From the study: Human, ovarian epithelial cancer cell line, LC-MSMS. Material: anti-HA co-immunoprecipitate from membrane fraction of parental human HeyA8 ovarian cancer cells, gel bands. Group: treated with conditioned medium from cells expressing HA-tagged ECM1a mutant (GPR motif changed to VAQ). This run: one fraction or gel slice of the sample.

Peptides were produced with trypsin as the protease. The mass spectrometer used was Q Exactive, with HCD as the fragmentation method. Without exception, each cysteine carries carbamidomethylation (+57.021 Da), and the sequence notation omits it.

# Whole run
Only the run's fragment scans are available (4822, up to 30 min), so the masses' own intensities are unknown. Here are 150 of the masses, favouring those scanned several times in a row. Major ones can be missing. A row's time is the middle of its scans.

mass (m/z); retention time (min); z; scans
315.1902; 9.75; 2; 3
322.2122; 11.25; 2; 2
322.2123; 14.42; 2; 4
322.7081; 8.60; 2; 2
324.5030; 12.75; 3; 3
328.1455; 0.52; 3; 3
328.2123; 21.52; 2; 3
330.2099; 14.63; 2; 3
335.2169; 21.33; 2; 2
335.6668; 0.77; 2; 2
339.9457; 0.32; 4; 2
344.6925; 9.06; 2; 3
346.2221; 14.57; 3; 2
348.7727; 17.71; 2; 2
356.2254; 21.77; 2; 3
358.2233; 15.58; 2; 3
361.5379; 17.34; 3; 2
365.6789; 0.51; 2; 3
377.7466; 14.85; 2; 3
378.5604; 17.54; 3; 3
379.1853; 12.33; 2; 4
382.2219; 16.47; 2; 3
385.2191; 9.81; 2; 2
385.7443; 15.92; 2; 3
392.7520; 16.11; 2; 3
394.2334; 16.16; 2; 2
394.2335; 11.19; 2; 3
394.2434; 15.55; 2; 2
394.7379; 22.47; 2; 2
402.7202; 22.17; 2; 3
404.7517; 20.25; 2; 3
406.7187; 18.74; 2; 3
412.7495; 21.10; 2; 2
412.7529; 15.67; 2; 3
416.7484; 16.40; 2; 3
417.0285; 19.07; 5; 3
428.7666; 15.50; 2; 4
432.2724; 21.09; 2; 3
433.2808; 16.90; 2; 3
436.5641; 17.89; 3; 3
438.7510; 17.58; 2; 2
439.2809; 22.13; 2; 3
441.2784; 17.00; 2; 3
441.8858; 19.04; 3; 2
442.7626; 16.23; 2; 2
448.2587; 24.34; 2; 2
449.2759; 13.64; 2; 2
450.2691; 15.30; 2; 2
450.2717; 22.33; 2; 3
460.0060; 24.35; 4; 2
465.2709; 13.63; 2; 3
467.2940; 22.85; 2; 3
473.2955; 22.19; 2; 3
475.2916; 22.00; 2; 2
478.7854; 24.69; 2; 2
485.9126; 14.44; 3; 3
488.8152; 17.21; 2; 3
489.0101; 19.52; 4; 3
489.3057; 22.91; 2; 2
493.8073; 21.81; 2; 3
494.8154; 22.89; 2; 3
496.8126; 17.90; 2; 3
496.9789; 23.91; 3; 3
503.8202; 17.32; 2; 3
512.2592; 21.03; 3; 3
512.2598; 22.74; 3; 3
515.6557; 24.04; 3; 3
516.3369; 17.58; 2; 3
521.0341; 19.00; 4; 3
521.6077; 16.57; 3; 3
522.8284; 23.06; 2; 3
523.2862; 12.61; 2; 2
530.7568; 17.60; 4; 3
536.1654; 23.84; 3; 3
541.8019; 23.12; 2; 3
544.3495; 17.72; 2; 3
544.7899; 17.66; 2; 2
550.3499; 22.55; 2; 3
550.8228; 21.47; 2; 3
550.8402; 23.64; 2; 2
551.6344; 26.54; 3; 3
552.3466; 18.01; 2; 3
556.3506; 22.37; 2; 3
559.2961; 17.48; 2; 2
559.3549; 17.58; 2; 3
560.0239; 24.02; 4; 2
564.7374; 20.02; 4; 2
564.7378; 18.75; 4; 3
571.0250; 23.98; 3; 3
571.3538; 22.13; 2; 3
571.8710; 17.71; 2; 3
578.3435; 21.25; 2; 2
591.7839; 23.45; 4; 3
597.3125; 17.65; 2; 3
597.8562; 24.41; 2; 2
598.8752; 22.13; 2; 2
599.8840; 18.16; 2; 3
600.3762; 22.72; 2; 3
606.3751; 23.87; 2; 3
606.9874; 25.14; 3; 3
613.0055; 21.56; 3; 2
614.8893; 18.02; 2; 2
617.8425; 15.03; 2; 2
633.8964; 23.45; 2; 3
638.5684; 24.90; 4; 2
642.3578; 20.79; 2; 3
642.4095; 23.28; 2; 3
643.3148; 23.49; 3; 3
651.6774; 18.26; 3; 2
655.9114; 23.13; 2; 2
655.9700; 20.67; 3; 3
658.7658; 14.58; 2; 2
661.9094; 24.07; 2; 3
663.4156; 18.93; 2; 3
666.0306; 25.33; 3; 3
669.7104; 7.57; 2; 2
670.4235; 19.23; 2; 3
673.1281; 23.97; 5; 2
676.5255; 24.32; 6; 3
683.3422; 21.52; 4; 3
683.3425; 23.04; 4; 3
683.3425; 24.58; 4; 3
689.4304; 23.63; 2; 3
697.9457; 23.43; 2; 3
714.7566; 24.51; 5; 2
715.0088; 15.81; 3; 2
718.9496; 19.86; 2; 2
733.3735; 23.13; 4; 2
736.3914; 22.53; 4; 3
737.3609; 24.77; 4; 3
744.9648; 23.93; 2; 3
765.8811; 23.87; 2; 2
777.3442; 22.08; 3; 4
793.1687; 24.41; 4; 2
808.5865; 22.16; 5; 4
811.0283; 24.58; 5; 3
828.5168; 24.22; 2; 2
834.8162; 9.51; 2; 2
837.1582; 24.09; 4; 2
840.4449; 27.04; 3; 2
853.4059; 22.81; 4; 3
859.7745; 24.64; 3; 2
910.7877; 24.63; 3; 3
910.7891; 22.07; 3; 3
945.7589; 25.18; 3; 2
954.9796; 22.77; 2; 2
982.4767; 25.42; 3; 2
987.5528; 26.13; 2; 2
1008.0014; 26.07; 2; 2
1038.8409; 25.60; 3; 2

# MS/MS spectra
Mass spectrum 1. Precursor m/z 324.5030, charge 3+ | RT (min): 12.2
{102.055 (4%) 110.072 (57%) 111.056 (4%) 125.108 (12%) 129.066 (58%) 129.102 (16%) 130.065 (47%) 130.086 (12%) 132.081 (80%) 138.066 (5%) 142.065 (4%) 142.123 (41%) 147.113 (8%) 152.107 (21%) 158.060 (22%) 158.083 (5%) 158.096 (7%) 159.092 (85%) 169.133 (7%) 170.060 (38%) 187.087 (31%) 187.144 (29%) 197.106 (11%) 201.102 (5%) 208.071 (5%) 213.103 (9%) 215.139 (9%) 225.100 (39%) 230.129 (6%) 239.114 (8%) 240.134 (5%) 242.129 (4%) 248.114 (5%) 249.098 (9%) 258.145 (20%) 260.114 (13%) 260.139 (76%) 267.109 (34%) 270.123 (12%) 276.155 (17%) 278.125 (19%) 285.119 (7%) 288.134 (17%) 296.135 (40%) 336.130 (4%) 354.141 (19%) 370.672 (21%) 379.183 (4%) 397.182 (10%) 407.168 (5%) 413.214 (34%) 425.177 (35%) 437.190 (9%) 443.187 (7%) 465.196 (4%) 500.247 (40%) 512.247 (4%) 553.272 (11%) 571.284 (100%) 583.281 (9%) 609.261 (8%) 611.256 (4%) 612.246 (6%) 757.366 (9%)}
Peak annotations: 147.113 = y1; 276.155 = y2; 413.214 = y3; 500.247 = y4; 571.284 = y5; 757.366 = y6; 379.183 = y6^2; 215.139 = b2; 129.102 = y1-H2O; 130.086 = y1-NH3; 258.145 = y2-H2O; 553.272 = y5-H2O; 370.672 = y6-NH3^2; 187.144 = a2; 278.125 = int. ASH-H2O; 296.135 = int. ASH; 336.130 = int. SHE-H2O; 354.141 = int. SHE; 425.177 = int. ASHE; 102.055 = immonium E; 110.072 = immonium H; 159.092 = immonium W
Sequences that fit: {"LTWASHEK": "99%"}
Source protein: Protein S100-A9 (S100A9, P06702)

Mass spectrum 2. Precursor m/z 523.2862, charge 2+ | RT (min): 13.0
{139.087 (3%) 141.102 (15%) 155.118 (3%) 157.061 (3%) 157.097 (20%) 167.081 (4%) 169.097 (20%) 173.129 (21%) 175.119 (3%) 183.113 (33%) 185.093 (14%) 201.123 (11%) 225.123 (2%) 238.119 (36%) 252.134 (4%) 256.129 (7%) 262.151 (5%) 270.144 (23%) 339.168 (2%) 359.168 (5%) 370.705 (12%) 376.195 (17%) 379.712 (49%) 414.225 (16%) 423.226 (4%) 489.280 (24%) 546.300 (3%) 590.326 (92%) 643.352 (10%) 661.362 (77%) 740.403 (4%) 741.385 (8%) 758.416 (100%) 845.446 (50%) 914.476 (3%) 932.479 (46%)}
Peak annotations: 175.119 = y1; 262.151 = y2; 376.195 = y3; 489.280 = y4; 590.326 = y5; 661.362 = y6; 758.416 = y7; 379.712 = y7^2; 845.446 = y8; 423.226 = y8^2; 932.479 = y9; 201.123 = b2; 359.168 = y3-NH3; 643.352 = y6-H2O; 740.403 = y7-H2O; 741.385 = y7-NH3; 370.705 = y7-H2O^2; 414.225 = y8-H2O^2; 914.476 = y9-H2O; 183.113 = b2-H2O; 270.144 = b3-H2O; 173.129 = a2; 141.102 = int. PA-CO; 157.097 = int. SP-CO; 167.081 = int. SP-H2O; 169.097 = int. PA; 185.093 = int. SP; 238.119 = int. SPA-H2O; 256.129 = int. SPA
Sequences that fit: {"LSSPATLNSR": "99%"}
Source protein: Trypsin (P00761, Sus scrofa), a common contaminant

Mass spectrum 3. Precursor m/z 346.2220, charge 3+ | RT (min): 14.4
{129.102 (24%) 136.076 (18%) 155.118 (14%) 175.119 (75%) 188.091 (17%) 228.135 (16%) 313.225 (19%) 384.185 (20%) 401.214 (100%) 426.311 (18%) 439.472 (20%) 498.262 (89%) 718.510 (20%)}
Peak annotations: 175.119 = y1; 401.214 = y3; 498.262 = y4; 228.135 = y6^3; 384.185 = y3-NH3
Sequences that fit: {"IKIIAPPER": "90%"}
Source protein: Actin, cytoplasmic 2 (ACTG1, P63261) (or a close relative)

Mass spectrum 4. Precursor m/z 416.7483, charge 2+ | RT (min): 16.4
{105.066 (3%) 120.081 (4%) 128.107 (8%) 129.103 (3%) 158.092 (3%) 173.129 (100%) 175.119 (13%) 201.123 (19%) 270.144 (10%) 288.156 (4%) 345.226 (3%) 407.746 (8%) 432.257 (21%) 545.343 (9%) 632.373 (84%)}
Peak annotations: 175.119 = y1; 345.226 = y3; 432.257 = y4; 545.343 = y5; 632.373 = y6; 201.123 = b2; 288.156 = b3; 158.092 = y1-NH3; 270.144 = b3-H2O; 173.129 = a2; 407.746 = p-H2O^2
Sequences that fit: {"SISISVAR": "99%"}
Source protein: Keratin, type II cytoskeletal 1 (KRT1, P04264) (or a close relative), a common contaminant

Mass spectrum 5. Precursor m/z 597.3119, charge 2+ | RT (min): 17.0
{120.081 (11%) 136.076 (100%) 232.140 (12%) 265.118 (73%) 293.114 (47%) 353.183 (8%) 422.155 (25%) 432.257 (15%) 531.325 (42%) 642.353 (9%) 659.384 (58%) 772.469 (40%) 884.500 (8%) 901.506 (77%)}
Peak annotations: 232.140 = y2; 432.257 = y4; 531.325 = y5; 659.384 = y6; 772.469 = y7; 901.506 = y8; 293.114 = b2; 422.155 = b3; 642.353 = y6-NH3; 265.118 = a2; 136.076 = immonium Y
Sequences that fit: {"YEELQVTVGR": "99%"}
Source protein: Keratin, type II cytoskeletal 2 epidermal (KRT2, P35908) (or a close relative), a common contaminant

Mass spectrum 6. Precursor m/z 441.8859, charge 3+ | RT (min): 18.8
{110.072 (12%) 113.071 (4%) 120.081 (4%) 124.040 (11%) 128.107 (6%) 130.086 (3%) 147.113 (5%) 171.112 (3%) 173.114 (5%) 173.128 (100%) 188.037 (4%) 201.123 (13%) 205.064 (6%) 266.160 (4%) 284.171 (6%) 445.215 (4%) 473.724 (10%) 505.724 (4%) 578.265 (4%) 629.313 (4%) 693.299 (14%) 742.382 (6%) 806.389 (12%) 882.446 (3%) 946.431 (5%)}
Peak annotations: 147.113 = y1; 284.171 = y2; 693.299 = y5; 806.389 = y6; 505.724 = y8^2; 201.123 = b2; 130.086 = y1-NH3; 266.160 = y2-H2O; 742.382 = y6-CH4SO; 473.724 = y8-CH4SO^2; 173.128 = a2; 171.112 = int. IG; 205.064 = int. GM[+15.9949]; 110.072 = immonium H; 120.081 = immonium F
Sequences that fit: {"SIIGM[+15.9949]IDM[+15.9949]FHK": "99%"}
Source protein: Protein S100-A7 (S100A7, P31151) (or a close relative)

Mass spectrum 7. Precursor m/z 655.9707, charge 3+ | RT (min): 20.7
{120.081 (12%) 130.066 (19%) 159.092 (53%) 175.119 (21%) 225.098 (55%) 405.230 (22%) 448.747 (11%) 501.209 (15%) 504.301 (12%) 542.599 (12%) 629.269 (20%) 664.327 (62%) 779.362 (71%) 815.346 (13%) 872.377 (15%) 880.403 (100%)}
Peak annotations: 175.119 = y1; 405.230 = y3; 504.301 = y4; 664.327 = y5; 779.362 = y6; 880.403 = y7; 225.098 = b2; 501.209 = b4; 629.269 = b5; 815.346 = b6; 872.377 = b7; 120.081 = immonium F; 159.092 = immonium W
Sequences that fit: {"SHFEQWGTLTDCVVMR": "99%"}
Source protein: Heterogeneous nuclear ribonucleoprotein A1 (HNRNPA1, P09651) (or a close relative)

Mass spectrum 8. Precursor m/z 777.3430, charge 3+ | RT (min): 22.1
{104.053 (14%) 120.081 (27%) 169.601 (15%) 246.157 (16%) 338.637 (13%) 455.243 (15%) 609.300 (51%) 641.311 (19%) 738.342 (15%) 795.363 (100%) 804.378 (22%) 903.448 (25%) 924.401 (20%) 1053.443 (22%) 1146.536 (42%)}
Peak annotations: 246.157 = y2; 609.300 = y5; 738.342 = y6; 795.363 = y7; 924.401 = y8; 1053.443 = y9; 455.243 = b4; 641.311 = b5; 804.378 = b6; 903.448 = b7; 1146.536 = b10; 104.053 = immonium M; 120.081 = immonium F
Sequences that fit: {"AFVHWYVGEGMEEGEFSEAR": "99%"}
Source protein: Tubulin alpha-1A chain (TUBA1A, Q71U36) (or a close relative)

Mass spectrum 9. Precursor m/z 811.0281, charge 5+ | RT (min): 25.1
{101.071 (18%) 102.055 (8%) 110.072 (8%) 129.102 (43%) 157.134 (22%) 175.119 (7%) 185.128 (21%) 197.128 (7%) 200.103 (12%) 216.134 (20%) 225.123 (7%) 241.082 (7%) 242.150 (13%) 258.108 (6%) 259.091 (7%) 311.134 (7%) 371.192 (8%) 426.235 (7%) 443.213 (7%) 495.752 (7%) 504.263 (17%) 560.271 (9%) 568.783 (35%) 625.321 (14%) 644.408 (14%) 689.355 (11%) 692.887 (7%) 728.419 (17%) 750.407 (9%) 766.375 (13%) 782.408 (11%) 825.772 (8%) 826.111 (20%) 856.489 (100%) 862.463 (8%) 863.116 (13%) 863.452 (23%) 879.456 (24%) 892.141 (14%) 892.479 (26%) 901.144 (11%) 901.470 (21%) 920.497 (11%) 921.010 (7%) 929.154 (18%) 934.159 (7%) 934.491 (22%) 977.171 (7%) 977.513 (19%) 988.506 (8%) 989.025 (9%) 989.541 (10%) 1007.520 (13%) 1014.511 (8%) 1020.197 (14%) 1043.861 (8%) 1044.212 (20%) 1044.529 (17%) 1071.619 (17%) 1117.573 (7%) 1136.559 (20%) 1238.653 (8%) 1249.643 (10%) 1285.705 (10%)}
Peak annotations: 175.119 = y1; 644.408 = y6; 856.489 = y8; 1071.619 = y10; 1285.705 = y12; 692.887 = y13^2; 750.407 = y14^2; 920.497 = y17^2; 825.772 = y22^3; 892.141 = y24^3; 766.375 = b6; 879.456 = b7; 1007.520 = b8; 504.263 = b8^2; 1136.559 = b9; 568.783 = b9^2; 1249.643 = b10; 625.321 = b10^2; 689.355 = b11^2; 862.463 = y16-NH3^2; 495.752 = b8-NH3^2; 560.271 = b9-NH3^2; 157.134 = int. AL-CO; 185.128 = int. AL; 200.103 = int. QA; 216.134 = int. SK; 241.082 = int. EE-H2O; 242.150 = int. IQ; 258.108 = int. QE; 259.091 = int. EE; 371.192 = int. EIQ; 443.213 = int. IDVD; 101.071 = immonium Q; 102.055 = immonium E; 110.072 = immonium H; 826.111 = y22^3 13C; 892.479 = y24^3 13C
Sequences that fit: {"KLHEEEIQELQAQIQEQHVQIDVDVSKPDLTAALR": "99%"}
Source protein: Vimentin (VIM, P08670)

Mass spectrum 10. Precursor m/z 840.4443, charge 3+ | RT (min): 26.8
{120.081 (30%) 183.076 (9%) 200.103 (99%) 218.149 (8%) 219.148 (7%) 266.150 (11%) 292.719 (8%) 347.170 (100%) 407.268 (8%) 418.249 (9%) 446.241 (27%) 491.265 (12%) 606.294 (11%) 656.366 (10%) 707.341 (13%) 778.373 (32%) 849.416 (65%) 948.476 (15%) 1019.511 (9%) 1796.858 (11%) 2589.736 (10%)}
Peak annotations: 218.149 = y2; 491.265 = y4; 606.294 = y5; 707.341 = y6; 778.373 = y7; 849.416 = y8; 948.476 = y9; 1019.511 = y10; 200.103 = b2; 347.170 = b3; 446.241 = b4; 656.366 = b6; 183.076 = b2-NH3; 120.081 = immonium F
Sequences that fit: {"AQFVPLPVSVSVEFAVAATDCIAK": "99%"}
Source protein: Alpha-2-HS-glycoprotein (AHSG, P12763, Bos taurus), a common contaminant

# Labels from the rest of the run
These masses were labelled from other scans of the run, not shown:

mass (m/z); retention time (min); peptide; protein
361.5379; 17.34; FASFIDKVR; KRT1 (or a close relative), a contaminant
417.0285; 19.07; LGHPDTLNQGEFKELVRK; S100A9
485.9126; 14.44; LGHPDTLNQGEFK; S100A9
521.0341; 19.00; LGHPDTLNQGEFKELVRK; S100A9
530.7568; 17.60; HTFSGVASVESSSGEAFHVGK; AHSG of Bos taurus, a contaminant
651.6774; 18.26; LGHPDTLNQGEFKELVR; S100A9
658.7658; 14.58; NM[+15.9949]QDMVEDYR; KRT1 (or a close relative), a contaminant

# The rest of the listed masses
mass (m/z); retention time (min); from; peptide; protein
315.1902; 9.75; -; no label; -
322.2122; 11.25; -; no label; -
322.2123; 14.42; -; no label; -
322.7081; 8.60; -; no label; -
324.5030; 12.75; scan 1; LTWASHEK; S100A9
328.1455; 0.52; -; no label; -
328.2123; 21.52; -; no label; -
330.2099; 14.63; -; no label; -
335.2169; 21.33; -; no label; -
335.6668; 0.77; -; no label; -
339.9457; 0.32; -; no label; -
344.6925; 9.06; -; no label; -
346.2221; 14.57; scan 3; IKIIAPPER; ACTG1 (or a close relative)
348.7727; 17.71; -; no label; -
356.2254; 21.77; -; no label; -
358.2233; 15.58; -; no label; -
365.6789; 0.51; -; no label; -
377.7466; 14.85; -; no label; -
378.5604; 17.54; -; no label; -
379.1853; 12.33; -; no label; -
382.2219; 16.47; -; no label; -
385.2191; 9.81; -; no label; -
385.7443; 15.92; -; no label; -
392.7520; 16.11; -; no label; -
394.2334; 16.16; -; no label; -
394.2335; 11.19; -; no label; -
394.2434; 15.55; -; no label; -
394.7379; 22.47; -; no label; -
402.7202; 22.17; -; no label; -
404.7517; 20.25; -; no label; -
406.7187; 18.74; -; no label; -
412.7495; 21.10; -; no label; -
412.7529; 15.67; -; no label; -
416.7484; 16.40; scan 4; SISISVAR; KRT1 (or a close relative), a contaminant
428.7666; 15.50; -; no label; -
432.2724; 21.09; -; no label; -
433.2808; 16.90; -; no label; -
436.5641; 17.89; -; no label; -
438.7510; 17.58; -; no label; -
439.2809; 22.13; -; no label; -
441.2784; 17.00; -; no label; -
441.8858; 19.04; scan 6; SIIGM[+15.9949]IDM[+15.9949]FHK; S100A7 (or a close relative)
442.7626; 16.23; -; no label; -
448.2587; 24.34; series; likely an ethoxylated polymer, in a series with steps of C2H4O; -
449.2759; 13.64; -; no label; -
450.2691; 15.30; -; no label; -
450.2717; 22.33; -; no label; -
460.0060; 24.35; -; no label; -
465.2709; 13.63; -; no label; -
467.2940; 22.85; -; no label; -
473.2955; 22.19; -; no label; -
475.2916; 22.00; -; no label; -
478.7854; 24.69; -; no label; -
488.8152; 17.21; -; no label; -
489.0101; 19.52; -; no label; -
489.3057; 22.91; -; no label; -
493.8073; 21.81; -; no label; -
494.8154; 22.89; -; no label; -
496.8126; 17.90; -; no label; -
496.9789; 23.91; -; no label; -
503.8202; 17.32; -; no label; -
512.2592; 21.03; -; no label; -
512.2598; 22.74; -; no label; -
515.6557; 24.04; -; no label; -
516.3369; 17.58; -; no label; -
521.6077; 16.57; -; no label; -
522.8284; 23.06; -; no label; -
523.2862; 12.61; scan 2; LSSPATLNSR; Trypsin (P00761) of Sus scrofa, a contaminant
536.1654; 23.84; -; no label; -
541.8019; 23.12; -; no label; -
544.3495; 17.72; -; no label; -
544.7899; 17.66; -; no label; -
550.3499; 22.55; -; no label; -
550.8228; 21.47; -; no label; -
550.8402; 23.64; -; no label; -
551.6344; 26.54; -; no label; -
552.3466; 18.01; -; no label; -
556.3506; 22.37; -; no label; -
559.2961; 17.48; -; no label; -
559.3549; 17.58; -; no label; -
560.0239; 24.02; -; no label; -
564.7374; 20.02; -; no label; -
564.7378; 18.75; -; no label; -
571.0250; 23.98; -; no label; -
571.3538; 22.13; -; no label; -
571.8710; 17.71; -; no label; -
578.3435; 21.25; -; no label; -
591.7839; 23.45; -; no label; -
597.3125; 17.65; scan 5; YEELQVTVGR; KRT2 (or a close relative), a contaminant
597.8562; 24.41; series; likely an ethoxylated polymer, in a series with steps of C2H4O; -
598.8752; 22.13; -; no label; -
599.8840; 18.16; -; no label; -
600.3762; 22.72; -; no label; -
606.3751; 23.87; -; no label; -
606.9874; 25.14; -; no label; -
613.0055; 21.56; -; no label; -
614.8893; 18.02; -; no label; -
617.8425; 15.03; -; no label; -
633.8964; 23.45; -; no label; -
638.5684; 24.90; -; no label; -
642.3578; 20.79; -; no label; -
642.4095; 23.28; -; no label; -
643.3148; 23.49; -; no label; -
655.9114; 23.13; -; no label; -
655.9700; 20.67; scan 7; SHFEQWGTLTDCVVMR; HNRNPA1 (or a close relative)
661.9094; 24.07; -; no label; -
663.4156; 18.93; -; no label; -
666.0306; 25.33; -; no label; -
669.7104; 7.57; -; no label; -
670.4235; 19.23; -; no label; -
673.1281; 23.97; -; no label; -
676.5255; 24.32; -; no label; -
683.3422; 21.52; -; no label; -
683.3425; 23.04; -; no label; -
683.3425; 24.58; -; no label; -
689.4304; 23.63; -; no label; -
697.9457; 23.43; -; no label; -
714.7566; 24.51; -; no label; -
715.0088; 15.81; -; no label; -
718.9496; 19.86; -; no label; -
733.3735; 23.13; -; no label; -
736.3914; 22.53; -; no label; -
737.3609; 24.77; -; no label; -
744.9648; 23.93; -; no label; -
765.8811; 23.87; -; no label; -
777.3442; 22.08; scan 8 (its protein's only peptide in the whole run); AFVHWYVGEGMEEGEFSEAR; TUBA1A (or a close relative) (rests on one peptide)
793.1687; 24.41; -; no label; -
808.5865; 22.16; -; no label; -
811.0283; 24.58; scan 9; KLHEEEIQELQAQIQEQHVQIDVDVSKPDLTAALR; VIM
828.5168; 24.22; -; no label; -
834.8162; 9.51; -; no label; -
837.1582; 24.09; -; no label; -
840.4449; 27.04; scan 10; AQFVPLPVSVSVEFAVAATDCIAK; AHSG of Bos taurus, a contaminant
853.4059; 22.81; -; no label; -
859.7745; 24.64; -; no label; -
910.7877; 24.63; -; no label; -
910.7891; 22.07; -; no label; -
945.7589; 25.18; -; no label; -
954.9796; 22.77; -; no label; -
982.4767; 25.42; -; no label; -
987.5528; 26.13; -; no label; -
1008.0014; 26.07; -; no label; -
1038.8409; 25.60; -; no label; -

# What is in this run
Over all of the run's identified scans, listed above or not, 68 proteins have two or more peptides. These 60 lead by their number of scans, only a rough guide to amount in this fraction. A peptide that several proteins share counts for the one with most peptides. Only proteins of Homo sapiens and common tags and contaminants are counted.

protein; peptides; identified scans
Keratin, type II cytoskeletal 1 (KRT1, P04264), a common contaminant; 41; 59
Trypsin (P00761, Sus scrofa), a common contaminant; 11; 30
Elongation factor 1-alpha 1 (EEF1A1, P68104) (or a close relative); 2; 30
Keratin, type I cytoskeletal 9 (KRT9, P35527), a common contaminant; 18; 28
Alpha-2-HS-glycoprotein (AHSG, P12763, Bos taurus), a common contaminant; 2; 26
Keratin, type I cytoskeletal 10 (KRT10, P13645), a common contaminant; 20; 24
Keratin, type II cytoskeletal 2 epidermal (KRT2, P35908), a common contaminant; 22; 23
Hornerin (HRNR, Q86YZ3), a common contaminant; 20; 22
Albumin (ALB, P02769, Bos taurus), a common contaminant; 12; 22
Glyceraldehyde-3-phosphate dehydrogenase (GAPDH, P04406); 8; 20
Protein S100-A9 (S100A9, P06702); 9; 19
Heat shock protein HSP 90-beta (HSP90AB1, P08238) (or a close relative); 2; 14
Keratin, type II cytoskeletal 5 (KRT5, P13647), a common contaminant; 12; 13
Actin, cytoplasmic 2 (ACTG1, P63261) (or a close relative); 10; 13
Vimentin (VIM, P08670); 9; 13
Protein S100-A8 (S100A8, P05109); 9; 12
Serpin B3 (SERPINB3, P29508); 9; 11
Desmoplakin (DSP, P15924); 9; 9
Keratin, type II cytoskeletal 6C (KRT6C, P48668) (or a close relative), a common contaminant; 8; 8
Alpha-enolase (ENO1, P06733); 6; 8
Keratin, type I cytoskeletal 14 (KRT14, P02533), a common contaminant; 7; 7
Peroxiredoxin-1 (PRDX1, Q06830); 7; 7
Calmodulin-like protein 5 (CALML5, Q9NZT1), a common contaminant; 6; 7
Dermcidin (DCD, P81605), a common contaminant; 5; 6
14-3-3 protein sigma (SFN, P31947); 5; 5
Endoplasmic reticulum chaperone BiP (HSPA5, P11021); 5; 5
60 kDa heat shock protein, mitochondrial (HSPD1, P10809); 2; 5
Protein-glutamine gamma-glutamyltransferase E (TGM3, Q08188); 4; 4
Calmodulin-like protein 3 (CALML3, P27482); 4; 4
Fructose-bisphosphate aldolase A (ALDOA, P04075); 4; 4
Heat shock cognate 71 kDa protein (HSPA8, P11142); 4; 4
Immunoglobulin gamma-1 heavy chain (P0DOX5) (or a close relative); 4; 4
Alpha-2-macroglobulin-like protein 1 (A2ML1, A8K2U0); 4; 4
Keratin, type I cytoskeletal 16 (KRT16, P08779), a common contaminant; 4; 4
Protein S100-A6 (S100A6, P06703); 4; 4
Protein S100-A7 (S100A7, P31151); 4; 4
Fatty acid-binding protein 5 (FABP5, Q01469); 4; 4
Heat shock protein beta-1 (HSPB1, P04792); 3; 4
Caspase-14 (CASP14, P31944), a common contaminant; 3; 4
Histone H2A type 1-A (H2AC1, Q96QV6) (or a close relative); 2; 4
Transketolase (TKT, P29401); 2; 4
ATP synthase F(1) complex subunit beta, mitochondrial (ATP5F1B, P06576); 3; 3
Suprabasin (SBSN, Q6UWP8); 3; 3
Junction plakoglobin (JUP, P14923); 3; 3
Elongation factor Tu, mitochondrial (TUFM, P49411); 3; 3
14-3-3 protein zeta/delta (YWHAZ, P63104); 3; 3
Peroxiredoxin-2 (PRDX2, P32119); 3; 3
Cystatin-B (CSTB, P04080); 3; 3
Annexin A1 (ANXA1, P04083); 3; 3
Annexin A2 (ANXA2, P07355); 3; 3
Elongation factor 2 (EEF2, P13639); 3; 3
Endoplasmin (HSP90B1, P14625); 2; 3
Heterogeneous nuclear ribonucleoprotein A1 (HNRNPA1, P09651) (or a close relative); 2; 3
Calmodulin-1 (CALM1, P0DP23); 2; 2
Heterogeneous nuclear ribonucleoprotein R (HNRNPR, O43390); 2; 2
Cofilin-1 (CFL1, P23528); 2; 2
14-3-3 protein beta/alpha (YWHAB, P31946); 2; 2
10 kDa heat shock protein, mitochondrial (HSPE1, P61604); 2; 2
T-complex protein 1 subunit beta (CCT2, P78371); 2; 2
ATP-dependent RNA helicase A (DHX9, Q08211); 2; 2